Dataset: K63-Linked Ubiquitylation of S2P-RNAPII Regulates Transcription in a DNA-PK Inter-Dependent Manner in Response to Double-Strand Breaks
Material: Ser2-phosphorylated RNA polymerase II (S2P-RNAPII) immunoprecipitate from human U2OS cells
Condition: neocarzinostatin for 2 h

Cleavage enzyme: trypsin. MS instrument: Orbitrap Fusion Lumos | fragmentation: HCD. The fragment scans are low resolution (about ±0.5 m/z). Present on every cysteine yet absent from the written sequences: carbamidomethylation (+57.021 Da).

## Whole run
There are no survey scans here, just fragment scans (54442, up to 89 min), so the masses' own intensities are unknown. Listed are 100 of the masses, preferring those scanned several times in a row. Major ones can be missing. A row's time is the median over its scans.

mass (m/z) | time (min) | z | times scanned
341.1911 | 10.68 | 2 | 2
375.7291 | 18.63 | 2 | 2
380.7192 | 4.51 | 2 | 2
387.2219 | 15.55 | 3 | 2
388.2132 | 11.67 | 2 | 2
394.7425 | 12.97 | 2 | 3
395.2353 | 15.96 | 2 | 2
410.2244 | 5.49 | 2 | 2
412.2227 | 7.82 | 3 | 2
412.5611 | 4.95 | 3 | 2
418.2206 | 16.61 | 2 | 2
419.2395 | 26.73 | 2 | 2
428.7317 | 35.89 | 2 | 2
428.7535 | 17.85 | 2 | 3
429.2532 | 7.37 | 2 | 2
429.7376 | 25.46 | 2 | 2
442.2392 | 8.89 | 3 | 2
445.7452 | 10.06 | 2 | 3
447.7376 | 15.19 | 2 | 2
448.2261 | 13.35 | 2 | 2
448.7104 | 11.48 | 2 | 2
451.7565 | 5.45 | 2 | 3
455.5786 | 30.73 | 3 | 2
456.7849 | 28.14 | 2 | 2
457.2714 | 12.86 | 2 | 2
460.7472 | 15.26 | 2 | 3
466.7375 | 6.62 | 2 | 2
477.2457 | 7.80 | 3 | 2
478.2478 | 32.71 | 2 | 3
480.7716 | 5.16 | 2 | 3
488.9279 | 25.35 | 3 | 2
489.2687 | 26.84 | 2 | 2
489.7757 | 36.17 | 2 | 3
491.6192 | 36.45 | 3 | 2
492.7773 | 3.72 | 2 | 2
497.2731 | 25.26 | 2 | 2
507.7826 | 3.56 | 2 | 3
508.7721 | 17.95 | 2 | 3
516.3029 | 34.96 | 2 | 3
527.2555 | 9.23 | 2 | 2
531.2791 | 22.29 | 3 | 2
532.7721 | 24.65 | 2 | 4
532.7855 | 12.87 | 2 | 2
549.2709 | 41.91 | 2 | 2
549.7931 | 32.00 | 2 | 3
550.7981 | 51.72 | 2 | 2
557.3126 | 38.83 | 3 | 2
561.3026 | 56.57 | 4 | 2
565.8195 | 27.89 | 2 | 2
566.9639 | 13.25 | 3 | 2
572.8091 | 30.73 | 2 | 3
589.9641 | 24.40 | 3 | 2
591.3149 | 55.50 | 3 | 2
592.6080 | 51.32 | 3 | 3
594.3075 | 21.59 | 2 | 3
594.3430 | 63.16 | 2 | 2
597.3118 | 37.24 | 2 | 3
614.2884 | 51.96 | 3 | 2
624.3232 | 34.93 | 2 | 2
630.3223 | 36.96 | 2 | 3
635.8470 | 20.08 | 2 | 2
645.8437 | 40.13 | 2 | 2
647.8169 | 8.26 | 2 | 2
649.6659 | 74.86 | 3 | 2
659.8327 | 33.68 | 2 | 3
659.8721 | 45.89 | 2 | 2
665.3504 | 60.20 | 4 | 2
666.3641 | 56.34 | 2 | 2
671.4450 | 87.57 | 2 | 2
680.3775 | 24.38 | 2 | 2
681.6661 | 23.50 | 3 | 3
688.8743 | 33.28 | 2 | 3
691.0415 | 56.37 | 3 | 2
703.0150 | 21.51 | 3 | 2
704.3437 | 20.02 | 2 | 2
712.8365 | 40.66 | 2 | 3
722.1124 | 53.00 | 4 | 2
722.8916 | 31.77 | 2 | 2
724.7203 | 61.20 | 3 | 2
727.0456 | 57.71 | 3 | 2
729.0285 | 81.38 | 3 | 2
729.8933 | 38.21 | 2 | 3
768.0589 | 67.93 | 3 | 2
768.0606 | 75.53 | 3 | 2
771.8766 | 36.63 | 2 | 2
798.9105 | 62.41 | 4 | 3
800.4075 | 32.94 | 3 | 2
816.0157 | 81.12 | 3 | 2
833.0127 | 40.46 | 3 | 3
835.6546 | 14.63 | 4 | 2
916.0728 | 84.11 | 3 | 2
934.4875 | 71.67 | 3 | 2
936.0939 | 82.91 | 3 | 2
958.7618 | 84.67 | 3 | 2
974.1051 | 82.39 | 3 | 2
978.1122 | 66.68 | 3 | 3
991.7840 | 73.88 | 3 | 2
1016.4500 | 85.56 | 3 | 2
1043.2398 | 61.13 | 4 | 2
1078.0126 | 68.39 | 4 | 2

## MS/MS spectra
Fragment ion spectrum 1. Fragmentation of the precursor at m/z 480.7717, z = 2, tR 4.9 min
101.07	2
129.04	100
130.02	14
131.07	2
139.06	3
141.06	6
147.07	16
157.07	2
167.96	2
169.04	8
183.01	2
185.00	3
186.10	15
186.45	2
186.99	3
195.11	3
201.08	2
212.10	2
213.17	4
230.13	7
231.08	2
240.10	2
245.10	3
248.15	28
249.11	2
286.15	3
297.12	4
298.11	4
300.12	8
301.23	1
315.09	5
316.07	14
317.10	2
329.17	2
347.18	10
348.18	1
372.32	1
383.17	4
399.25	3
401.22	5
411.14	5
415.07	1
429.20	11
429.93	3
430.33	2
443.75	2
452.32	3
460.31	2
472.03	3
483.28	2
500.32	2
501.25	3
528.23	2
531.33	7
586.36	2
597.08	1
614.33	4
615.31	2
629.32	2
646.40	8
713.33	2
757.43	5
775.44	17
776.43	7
Suggested sequence: GKEDALVTK (secure)
Assigned peaks: 129.04 y1-H2O | 147.07 y1 | 169.04 b2-NH3 | 186.10 b2 | 230.13 y2-H2O | 248.15 y2 | 297.12 b3-H2O | 315.09 b3 | 347.18 y3 | 452.32 y8++ | 460.31 y4 | 483.28 b5-H2O | 501.25 b5 | 531.33 y5 | 614.33 b6 | 615.31 b6 isotope | 646.40 y6 | 713.33 b7 | 757.43 y7-H2O | 775.44 y7 | 776.43 y7 isotope

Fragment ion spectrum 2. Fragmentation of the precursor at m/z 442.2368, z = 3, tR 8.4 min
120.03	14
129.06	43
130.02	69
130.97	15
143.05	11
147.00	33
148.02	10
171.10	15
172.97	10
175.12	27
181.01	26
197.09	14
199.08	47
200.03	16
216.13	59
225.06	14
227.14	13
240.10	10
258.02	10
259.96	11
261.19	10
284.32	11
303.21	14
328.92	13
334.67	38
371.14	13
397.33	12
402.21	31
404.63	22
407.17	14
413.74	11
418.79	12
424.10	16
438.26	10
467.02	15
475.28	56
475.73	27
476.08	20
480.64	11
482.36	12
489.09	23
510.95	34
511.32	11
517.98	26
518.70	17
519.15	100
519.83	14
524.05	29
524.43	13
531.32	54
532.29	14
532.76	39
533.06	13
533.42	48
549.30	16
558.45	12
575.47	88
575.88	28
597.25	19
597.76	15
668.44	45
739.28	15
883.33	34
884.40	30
Suggested sequence: SQLLGSAHEVQR (secure)
Assigned peaks: 175.12 y1 | 199.08 b2-NH3 | 216.13 b2 | 303.21 y2 | 334.67 y5++ | 402.21 y3 | 413.74 y7++ | 531.32 y4 | 532.29 y4 isotope | 575.88 b11++ | 668.44 y5 | 883.33 y8

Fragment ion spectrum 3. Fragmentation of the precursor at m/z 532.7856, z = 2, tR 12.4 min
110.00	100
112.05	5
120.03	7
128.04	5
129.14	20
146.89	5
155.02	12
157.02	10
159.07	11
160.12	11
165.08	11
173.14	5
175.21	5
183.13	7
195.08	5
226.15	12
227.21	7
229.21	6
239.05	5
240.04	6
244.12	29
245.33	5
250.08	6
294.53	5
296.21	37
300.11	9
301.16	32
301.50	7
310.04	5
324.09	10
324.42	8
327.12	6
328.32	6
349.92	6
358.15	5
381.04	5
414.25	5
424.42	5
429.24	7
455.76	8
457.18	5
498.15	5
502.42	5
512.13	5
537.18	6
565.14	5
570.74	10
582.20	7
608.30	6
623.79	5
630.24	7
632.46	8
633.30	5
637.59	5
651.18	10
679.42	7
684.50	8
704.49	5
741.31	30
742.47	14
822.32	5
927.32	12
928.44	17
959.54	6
Suggested sequence: HWGGNVLGPK (secure)
Assigned peaks: 129.14 y1-H2O | 159.07 imm(W) | 226.15 y2-H2O | 244.12 y2 | 296.21 a2 | 301.16 y3 | 324.09 b2 | 381.04 b3 | 414.25 y4 | 651.18 b6 | 684.50 y7 | 741.31 y8 | 742.47 y8 isotope | 927.32 y9

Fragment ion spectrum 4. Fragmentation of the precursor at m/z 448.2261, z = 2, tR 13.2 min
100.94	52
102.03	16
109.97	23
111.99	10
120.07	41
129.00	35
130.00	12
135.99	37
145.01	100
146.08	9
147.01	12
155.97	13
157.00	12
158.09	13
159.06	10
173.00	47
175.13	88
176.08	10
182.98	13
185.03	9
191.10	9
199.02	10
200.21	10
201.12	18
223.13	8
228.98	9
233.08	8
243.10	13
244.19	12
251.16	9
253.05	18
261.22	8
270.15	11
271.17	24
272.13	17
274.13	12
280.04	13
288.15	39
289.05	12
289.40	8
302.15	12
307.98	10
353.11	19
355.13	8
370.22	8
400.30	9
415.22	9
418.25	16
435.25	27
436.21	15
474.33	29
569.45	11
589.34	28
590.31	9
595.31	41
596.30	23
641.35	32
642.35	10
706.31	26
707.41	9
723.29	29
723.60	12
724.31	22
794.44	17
Suggested sequence: TAQCFLR (secure)
Assigned peaks: 120.07 imm(F) | 145.01 a2 | 158.09 y1-NH3 | 173.00 b2 | 175.13 y1 | 270.15 y2-H2O | 271.17 y2-NH3 | 288.15 y2 | 418.25 y3-NH3 | 435.25 y3 | 595.31 y4 | 706.31 y5-NH3 | 707.41 y5-NH3 isotope | 723.29 y5 | 794.44 y6

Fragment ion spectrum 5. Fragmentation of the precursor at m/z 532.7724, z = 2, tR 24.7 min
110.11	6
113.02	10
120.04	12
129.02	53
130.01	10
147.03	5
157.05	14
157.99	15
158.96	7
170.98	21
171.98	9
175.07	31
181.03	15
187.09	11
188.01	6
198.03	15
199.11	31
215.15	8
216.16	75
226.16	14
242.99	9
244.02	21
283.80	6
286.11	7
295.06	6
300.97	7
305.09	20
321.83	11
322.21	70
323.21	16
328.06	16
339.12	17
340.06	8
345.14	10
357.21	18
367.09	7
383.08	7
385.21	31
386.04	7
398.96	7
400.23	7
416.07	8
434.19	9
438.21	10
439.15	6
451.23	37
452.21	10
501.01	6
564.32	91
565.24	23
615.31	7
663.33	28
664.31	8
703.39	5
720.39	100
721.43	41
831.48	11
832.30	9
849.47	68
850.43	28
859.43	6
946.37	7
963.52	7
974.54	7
Suggested sequence: TNEGVIEFR (secure)
Assigned peaks: 120.04 imm(F) | 157.05 y1-H2O | 175.07 y1 | 198.03 b2-H2O | 199.11 b2-NH3 | 216.16 b2 | 305.09 y2-NH3 | 322.21 y2 | 328.06 b3-NH3 | 345.14 b3 | 434.19 y3-NH3 | 451.23 y3 | 452.21 y3 isotope | 564.32 y4 | 565.24 y4 isotope | 663.33 y5 | 664.31 y5 isotope | 703.39 y6-NH3 | 720.39 y6 | 721.43 y6 isotope | 831.48 y7-H2O | 849.47 y7 | 850.43 y7 isotope | 946.37 y8-NH3 | 963.52 y8

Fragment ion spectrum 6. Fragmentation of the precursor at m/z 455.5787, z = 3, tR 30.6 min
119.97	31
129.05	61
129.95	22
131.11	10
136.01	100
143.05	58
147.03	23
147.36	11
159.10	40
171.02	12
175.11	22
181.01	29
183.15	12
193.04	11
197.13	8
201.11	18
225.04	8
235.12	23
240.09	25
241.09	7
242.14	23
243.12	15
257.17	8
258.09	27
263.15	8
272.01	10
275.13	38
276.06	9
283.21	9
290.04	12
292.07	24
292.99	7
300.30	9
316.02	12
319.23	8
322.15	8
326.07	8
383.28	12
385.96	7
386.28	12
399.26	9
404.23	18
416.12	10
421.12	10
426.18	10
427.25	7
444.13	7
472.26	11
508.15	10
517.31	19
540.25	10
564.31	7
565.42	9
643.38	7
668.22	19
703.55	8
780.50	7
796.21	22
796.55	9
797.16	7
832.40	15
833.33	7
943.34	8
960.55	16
Suggested sequence: AAVYQEWLEKK (secure)
Assigned peaks: 129.05 y1-H2O | 136.01 imm(Y) | 143.05 b2 | 147.03 y1 | 159.10 imm(W) | 242.14 b3 | 257.17 y2-H2O | 258.09 b5-H2O++ or y2-NH3 | 275.13 y2 | 404.23 y3 | 517.31 y4 | 832.40 y6 | 833.33 y6 isotope | 960.55 y7

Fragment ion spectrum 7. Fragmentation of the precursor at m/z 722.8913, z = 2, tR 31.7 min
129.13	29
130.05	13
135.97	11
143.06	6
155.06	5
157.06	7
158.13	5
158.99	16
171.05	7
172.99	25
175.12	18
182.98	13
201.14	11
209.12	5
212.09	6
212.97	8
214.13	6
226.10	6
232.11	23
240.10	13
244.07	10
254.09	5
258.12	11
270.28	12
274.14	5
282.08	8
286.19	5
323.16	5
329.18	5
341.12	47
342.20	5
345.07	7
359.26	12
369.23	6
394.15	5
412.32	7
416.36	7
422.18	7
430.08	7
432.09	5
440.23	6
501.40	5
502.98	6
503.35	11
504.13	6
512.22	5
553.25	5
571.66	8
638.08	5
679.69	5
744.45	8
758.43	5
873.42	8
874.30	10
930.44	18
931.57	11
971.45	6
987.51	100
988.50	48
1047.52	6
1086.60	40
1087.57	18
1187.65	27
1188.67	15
Suggested sequence: ASVTVGGEQISAIGR (secure)
Assigned peaks: 157.06 y1-H2O | 158.99 b2 | 175.12 y1 | 232.11 y2 | 240.10 b3-H2O | 258.12 b3 | 341.12 b4-H2O | 345.07 y3 | 359.26 b4 | 416.36 y4 | 440.23 b5-H2O | 503.35 y5 | 744.45 y7 | 873.42 y8 | 930.44 y9 | 931.57 y9 isotope | 987.51 y10 | 988.50 y10 isotope | 1086.60 y11 | 1087.57 y11 isotope | 1187.65 y12 | 1188.67 y12 isotope

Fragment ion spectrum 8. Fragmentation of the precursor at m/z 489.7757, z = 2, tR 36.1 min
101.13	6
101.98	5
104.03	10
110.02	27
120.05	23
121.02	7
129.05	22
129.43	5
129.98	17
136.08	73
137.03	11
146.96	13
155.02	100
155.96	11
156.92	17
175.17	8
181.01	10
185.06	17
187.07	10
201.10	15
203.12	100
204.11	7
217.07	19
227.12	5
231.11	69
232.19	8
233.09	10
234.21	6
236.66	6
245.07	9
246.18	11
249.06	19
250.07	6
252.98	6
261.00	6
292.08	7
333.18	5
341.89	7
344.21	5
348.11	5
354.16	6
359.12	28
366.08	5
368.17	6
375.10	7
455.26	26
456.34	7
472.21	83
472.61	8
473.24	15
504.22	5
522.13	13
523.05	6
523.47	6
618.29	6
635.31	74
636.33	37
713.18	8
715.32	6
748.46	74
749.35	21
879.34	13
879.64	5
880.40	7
Suggested sequence: VMLYPSRI (secure)
Assigned peaks: 104.03 imm(M) | 136.08 imm(Y) | 203.12 a2 | 231.11 b2 | 236.66 y4++ | 344.21 b3 | 375.10 y3 | 455.26 y4-NH3 | 456.34 y4-NH3 isotope | 472.21 y4 | 618.29 y5-NH3 | 635.31 y5 | 636.33 y5 isotope | 748.46 y6 | 749.35 y6 isotope | 879.34 y7

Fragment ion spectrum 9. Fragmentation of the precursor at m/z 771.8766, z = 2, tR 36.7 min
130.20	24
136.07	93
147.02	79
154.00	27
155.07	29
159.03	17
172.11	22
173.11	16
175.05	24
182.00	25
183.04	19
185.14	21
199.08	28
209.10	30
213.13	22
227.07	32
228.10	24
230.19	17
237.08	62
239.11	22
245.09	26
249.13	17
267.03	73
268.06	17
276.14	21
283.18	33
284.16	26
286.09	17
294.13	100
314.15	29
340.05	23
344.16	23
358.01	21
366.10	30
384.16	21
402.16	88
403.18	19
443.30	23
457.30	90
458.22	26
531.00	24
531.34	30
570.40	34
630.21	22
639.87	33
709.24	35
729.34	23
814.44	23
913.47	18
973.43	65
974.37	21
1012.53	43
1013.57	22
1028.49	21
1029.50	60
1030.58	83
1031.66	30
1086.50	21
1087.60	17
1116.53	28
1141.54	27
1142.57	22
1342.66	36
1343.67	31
Suggested sequence: TYHEVVDEIYFK (secure)
Assigned peaks: 136.07 imm(Y) | 147.02 y1 | 237.08 a2 | 276.14 y2-H2O | 294.13 y2 | 384.16 b3-H2O | 402.16 b3 | 403.18 b3 isotope | 457.30 y3 | 458.22 y3 isotope | 531.34 b4 | 570.40 y4 | 630.21 b5 | 639.87 y10++ | 729.34 b6 | 814.44 y6 | 913.47 y7 | 973.43 b8 | 974.37 b8 isotope | 1012.53 y8 | 1013.57 y8 isotope | 1086.50 b9 | 1087.60 b9 isotope | 1141.54 y9 | 1142.57 y9 isotope

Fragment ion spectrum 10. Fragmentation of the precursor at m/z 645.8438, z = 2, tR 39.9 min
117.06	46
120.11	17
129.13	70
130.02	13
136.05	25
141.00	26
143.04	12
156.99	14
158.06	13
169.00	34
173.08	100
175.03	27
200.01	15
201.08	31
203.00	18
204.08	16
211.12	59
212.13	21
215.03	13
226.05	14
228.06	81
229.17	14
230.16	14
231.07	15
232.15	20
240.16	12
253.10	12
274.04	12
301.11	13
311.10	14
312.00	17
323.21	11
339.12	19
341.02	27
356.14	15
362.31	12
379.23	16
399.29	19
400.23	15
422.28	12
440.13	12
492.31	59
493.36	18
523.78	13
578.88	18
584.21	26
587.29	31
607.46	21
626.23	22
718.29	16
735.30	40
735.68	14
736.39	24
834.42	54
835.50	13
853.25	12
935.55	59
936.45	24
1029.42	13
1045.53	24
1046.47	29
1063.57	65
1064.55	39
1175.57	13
Suggested sequence: VQQTVQDLFGR (secure)
Assigned peaks: 120.11 imm(F) | 175.03 y1 | 200.01 a2 | 211.12 b2-NH3 | 215.03 y2-NH3 | 228.06 b2 | 232.15 y2 | 339.12 b3-NH3 | 356.14 b3 | 379.23 y3 | 440.13 b4-NH3 | 492.31 y4 | 493.36 y4 isotope | 607.46 y5 | 718.29 y6-NH3 | 735.30 y6 | 834.42 y7 | 835.50 y7 isotope | 935.55 y8 | 936.45 y8 isotope | 1045.53 y9-H2O | 1046.47 y9-NH3 | 1063.57 y9 | 1064.55 y9 isotope

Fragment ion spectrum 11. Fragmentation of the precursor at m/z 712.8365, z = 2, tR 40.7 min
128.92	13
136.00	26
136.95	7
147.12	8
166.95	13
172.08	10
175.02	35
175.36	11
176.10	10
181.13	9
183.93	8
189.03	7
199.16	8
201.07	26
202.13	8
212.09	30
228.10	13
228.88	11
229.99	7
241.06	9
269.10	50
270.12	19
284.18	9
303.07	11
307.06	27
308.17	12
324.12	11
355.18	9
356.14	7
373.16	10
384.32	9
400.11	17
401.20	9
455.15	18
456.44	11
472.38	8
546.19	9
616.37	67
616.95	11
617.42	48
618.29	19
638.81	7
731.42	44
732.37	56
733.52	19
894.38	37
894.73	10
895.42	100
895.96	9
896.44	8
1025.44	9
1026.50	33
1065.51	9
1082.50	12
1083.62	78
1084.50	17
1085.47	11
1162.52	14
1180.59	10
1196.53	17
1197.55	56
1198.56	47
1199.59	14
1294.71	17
Suggested sequence: MPNGMYDGSALIR (secure)
Assigned peaks: 136.00 imm(Y) | 175.02 y1 | 201.07 a2 | 400.11 b4 | 401.20 y3 | 472.38 y4 | 616.37 y6 | 731.42 y7 | 894.38 y8 | 1025.44 y9 | 1065.51 y10-NH3 | 1082.50 y10 | 1196.53 y11

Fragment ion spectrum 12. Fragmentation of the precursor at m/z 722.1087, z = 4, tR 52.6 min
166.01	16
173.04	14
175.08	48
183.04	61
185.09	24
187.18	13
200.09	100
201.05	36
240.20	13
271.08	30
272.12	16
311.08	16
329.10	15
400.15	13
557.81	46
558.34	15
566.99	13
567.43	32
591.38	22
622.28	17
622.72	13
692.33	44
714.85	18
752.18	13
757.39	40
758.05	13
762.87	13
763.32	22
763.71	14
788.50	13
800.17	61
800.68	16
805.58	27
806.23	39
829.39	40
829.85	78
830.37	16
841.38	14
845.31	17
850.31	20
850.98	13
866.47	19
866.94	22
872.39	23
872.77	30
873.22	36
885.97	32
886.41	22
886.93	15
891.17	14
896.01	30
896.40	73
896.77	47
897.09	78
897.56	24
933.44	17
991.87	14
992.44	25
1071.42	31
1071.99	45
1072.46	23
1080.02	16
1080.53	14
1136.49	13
Suggested sequence: AQAEAQQPTFDALRDELRGAQEVGER (secure)
Assigned peaks: 175.08 y1 | 183.04 b2-NH3 | 200.09 b2 | 271.08 b3 | 400.15 b4 | 557.81 y10++ | 622.28 y11++ | 758.05 y13++ | 763.32 y20+++ | 788.50 y7 | 829.39 y22+++ | 845.31 y8 | 850.31 y15++ | 886.41 b16++ | 896.40 y24+++ | 1080.02 y19++

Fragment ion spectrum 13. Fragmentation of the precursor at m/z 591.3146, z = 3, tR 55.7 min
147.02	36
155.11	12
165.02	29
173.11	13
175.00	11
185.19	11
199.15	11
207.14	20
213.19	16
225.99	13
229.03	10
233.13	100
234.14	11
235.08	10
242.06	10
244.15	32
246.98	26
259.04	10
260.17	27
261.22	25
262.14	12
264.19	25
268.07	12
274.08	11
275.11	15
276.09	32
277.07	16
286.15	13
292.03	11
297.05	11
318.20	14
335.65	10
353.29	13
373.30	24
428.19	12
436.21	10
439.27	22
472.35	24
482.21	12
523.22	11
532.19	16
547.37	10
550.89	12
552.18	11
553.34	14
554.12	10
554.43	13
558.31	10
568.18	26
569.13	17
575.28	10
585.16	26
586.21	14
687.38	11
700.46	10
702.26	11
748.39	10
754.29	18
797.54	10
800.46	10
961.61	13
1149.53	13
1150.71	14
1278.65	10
Suggested sequence: LFQYASTDMDKVLLK (secure)
Assigned peaks: 147.02 y1 | 233.13 a2 | 244.15 b2-NH3 | 260.17 y2 | 373.30 y3 | 472.35 y4 | 575.28 y10++ | 700.46 b12++ | 961.61 y8 | 1149.53 y10

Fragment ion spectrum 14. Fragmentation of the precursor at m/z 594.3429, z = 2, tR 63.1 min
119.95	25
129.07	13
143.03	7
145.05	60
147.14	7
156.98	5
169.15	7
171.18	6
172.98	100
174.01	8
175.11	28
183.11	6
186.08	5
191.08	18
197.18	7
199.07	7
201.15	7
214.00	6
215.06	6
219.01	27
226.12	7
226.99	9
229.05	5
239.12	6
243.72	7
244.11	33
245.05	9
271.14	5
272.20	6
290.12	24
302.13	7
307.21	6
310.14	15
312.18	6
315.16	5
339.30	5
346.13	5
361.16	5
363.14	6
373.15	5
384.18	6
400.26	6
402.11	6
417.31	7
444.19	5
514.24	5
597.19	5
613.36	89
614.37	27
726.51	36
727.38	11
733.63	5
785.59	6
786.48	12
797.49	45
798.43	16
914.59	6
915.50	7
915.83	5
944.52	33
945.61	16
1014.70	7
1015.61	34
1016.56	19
Suggested sequence: TAAFALPVLER (secure)
Assigned peaks: 119.95 imm(F) | 145.05 a2 | 172.98 b2 | 175.11 y1 | 226.12 b3-H2O | 244.11 b3 | 307.21 y5++ | 363.14 a4 | 373.15 b4-H2O | 400.26 y3-NH3 | 417.31 y3 | 444.19 b5-H2O | 613.36 y5 | 614.37 y5 isotope | 726.51 y6 | 727.38 y6 isotope | 797.49 y7 | 798.43 y7 isotope | 944.52 y8 | 945.61 y8 isotope | 1015.61 y9 | 1016.56 y9 isotope

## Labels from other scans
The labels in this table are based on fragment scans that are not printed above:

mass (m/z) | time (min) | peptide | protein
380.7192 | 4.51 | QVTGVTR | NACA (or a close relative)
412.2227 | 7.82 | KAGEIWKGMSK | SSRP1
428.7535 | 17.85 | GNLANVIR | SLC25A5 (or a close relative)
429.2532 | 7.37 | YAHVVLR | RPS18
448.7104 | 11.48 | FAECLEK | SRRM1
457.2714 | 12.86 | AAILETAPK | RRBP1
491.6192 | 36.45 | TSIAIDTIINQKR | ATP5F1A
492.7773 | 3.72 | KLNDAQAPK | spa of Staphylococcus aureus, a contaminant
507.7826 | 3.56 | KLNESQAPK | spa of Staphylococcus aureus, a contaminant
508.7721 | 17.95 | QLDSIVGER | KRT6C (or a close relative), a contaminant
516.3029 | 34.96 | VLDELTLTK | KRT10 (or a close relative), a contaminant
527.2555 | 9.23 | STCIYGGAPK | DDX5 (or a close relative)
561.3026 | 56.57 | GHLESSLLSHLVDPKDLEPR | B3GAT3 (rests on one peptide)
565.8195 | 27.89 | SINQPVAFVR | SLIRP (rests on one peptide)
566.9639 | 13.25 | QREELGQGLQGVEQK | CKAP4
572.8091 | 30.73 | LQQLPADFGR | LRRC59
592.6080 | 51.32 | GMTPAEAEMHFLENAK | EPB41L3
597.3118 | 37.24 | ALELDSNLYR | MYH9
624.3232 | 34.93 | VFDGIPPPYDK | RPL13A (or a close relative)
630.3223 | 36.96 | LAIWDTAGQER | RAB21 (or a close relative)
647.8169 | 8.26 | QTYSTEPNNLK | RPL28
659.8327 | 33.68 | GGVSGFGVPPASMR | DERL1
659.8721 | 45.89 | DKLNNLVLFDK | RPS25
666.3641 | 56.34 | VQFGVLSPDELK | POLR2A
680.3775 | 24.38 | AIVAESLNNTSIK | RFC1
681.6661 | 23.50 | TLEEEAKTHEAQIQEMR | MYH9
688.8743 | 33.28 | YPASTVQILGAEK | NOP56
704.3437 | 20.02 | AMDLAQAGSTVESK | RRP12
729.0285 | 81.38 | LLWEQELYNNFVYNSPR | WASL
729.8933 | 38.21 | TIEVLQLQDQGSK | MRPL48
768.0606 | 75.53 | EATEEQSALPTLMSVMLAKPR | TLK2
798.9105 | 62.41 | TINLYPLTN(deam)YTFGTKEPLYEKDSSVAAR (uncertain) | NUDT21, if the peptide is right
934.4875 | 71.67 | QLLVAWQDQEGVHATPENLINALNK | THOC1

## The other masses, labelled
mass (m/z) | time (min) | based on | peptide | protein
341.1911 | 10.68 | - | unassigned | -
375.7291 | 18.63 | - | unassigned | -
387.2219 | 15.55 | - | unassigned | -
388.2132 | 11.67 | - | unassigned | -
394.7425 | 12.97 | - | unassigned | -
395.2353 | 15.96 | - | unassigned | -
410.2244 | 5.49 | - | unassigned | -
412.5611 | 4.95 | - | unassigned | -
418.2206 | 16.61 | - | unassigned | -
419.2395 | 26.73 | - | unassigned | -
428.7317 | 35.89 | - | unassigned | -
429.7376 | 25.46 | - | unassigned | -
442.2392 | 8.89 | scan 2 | SQLLGSAHEVQR | SPTAN1
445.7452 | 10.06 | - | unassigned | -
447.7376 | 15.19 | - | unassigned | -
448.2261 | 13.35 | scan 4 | TAQCFLR | PRPF8
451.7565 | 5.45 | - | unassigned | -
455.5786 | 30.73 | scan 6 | AAVYQEWLEKK | MAP9
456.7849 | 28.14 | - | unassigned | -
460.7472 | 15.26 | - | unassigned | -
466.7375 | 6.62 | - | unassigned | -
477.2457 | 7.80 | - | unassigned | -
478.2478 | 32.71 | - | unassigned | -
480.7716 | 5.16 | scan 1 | GKEDALVTK | FBL
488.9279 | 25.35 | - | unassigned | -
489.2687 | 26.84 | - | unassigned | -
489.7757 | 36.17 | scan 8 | VMLYPSRI | RPL35A
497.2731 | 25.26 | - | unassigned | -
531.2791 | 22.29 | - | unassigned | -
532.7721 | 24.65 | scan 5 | TNEGVIEFR | SRSF6
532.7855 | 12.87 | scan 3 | HWGGNVLGPK | RPL7A
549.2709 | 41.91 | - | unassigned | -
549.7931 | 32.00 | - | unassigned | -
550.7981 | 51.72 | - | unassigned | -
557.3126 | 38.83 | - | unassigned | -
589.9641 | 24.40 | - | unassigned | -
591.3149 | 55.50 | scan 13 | LFQYASTDMDKVLLK | MEF2D (or a close relative)
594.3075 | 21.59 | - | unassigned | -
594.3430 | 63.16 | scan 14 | TAAFALPVLER | DDX27
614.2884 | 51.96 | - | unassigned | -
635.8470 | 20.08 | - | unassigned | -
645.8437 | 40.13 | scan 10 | VQQTVQDLFGR | HSPA9
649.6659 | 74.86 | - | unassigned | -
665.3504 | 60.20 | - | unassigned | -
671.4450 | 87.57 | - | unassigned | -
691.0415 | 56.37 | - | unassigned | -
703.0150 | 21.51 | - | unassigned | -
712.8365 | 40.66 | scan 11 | MPNGMYDGSALIR | CHD4
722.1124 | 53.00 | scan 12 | AQAEAQQPTFDALRDELRGAQEVGER | PLEC
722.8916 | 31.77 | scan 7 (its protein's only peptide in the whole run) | ASVTVGGEQISAIGR | DTD1 (rests on one peptide)
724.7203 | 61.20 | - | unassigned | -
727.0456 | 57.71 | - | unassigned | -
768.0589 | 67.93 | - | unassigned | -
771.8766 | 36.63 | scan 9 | TYHEVVDEIYFK | PRPF38B
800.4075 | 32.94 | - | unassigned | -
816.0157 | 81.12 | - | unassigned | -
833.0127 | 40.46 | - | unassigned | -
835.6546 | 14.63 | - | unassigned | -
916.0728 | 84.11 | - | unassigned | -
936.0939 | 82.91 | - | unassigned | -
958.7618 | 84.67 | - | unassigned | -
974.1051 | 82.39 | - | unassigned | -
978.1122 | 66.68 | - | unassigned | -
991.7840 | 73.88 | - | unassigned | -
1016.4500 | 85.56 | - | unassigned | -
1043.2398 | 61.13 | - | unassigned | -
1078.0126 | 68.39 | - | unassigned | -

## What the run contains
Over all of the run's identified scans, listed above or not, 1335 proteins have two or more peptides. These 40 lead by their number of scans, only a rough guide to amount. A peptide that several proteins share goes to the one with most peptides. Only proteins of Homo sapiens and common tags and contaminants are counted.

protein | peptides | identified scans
Myosin-9 (MYH9, P35579) | 278 | 409
Plectin (PLEC, Q15149) | 152 | 152
Immunoglobulin G-binding protein A (spa, P38507, Staphylococcus aureus), a common contaminant | 53 | 150
DNA-directed RNA polymerase II subunit RPB1 (POLR2A, P24928) | 95 | 108
Chromodomain-helicase-DNA-binding protein 4 (CHD4, Q14839) | 87 | 108
Myosin-10 (MYH10, P35580) | 91 | 93
Peptidyl-prolyl cis-trans isomerase B (PPIB, P23284) | 39 | 92
Neuroblast differentiation-associated protein AHNAK (AHNAK, Q09666) | 85 | 86
Actin, cytoplasmic 2 (ACTG1, P63261) (or a close relative) | 41 | 84
DNA-dependent protein kinase catalytic subunit (PRKDC, P78527) | 80 | 80
DNA-directed RNA polymerase II subunit RPB2 (POLR2B, P30876) | 66 | 78
DNA topoisomerase 1 (TOP1, P11387) | 57 | 75
Treacle protein (TCOF1, Q13428) | 62 | 72
Eukaryotic translation initiation factor 5B (EIF5B, O60841) | 62 | 66
Microtubule-associated protein 1B (MAP1B, P46821) | 62 | 65
Kinectin (KTN1, Q86UP2) | 61 | 62
Spectrin beta chain, non-erythrocytic 1 (SPTBN1, Q01082) | 61 | 62
Transcription elongation factor SPT6 (SUPT6H, Q7KZ85) | 58 | 61
Band 4.1-like protein 3 (EPB41L3, Q9Y2J2) | 55 | 61
Unconventional myosin-Ic (MYO1C, O00159) | 57 | 60
Pre-mRNA-processing-splicing factor 8 (PRPF8, Q6P2Q9) | 55 | 60
Keratin, type II cytoskeletal 1 (KRT1, P04264), a common contaminant | 45 | 59
Histone H1.2 (H1-2, P16403) | 30 | 59
Small ribosomal subunit protein eS25 (RPS25, P62851) | 27 | 52
Myosin light polypeptide 6 (MYL6, P60660) | 21 | 52
U5 small nuclear ribonucleoprotein 200 kDa helicase (SNRNP200, O75643) | 49 | 49
Nucleolar protein 56 (NOP56, O00567) | 44 | 49
ATP-binding cassette sub-family F member 1 (ABCF1, Q8NE71) | 44 | 49
Filamin-A (FLNA, P21333) | 45 | 47
Cytoskeleton-associated protein 4 (CKAP4, Q07065) | 41 | 47
Splicing factor 3B subunit 1 (SF3B1, O75533) | 44 | 44
Spectrin alpha chain, non-erythrocytic 1 (SPTAN1, Q13813) | 44 | 44
H/ACA ribonucleoprotein complex subunit DKC1 (DKC1, O60832) | 40 | 44
Cell growth-regulating nucleolar protein (LYAR, Q9NX58) | 36 | 42
ADP/ATP translocase 2 (SLC25A5, P05141) | 27 | 42
Histone H4 (H4C1, P62805) | 21 | 42
Keratin, type I cytoskeletal 10 (KRT10, P13645), a common contaminant | 32 | 41
Protein SON (SON, P18583) | 38 | 40
Poly [ADP-ribose] polymerase 1 (PARP1, P09874) | 38 | 39
Lysine-rich nucleolar protein 1 (KNOP1, Q1ED39) | 38 | 39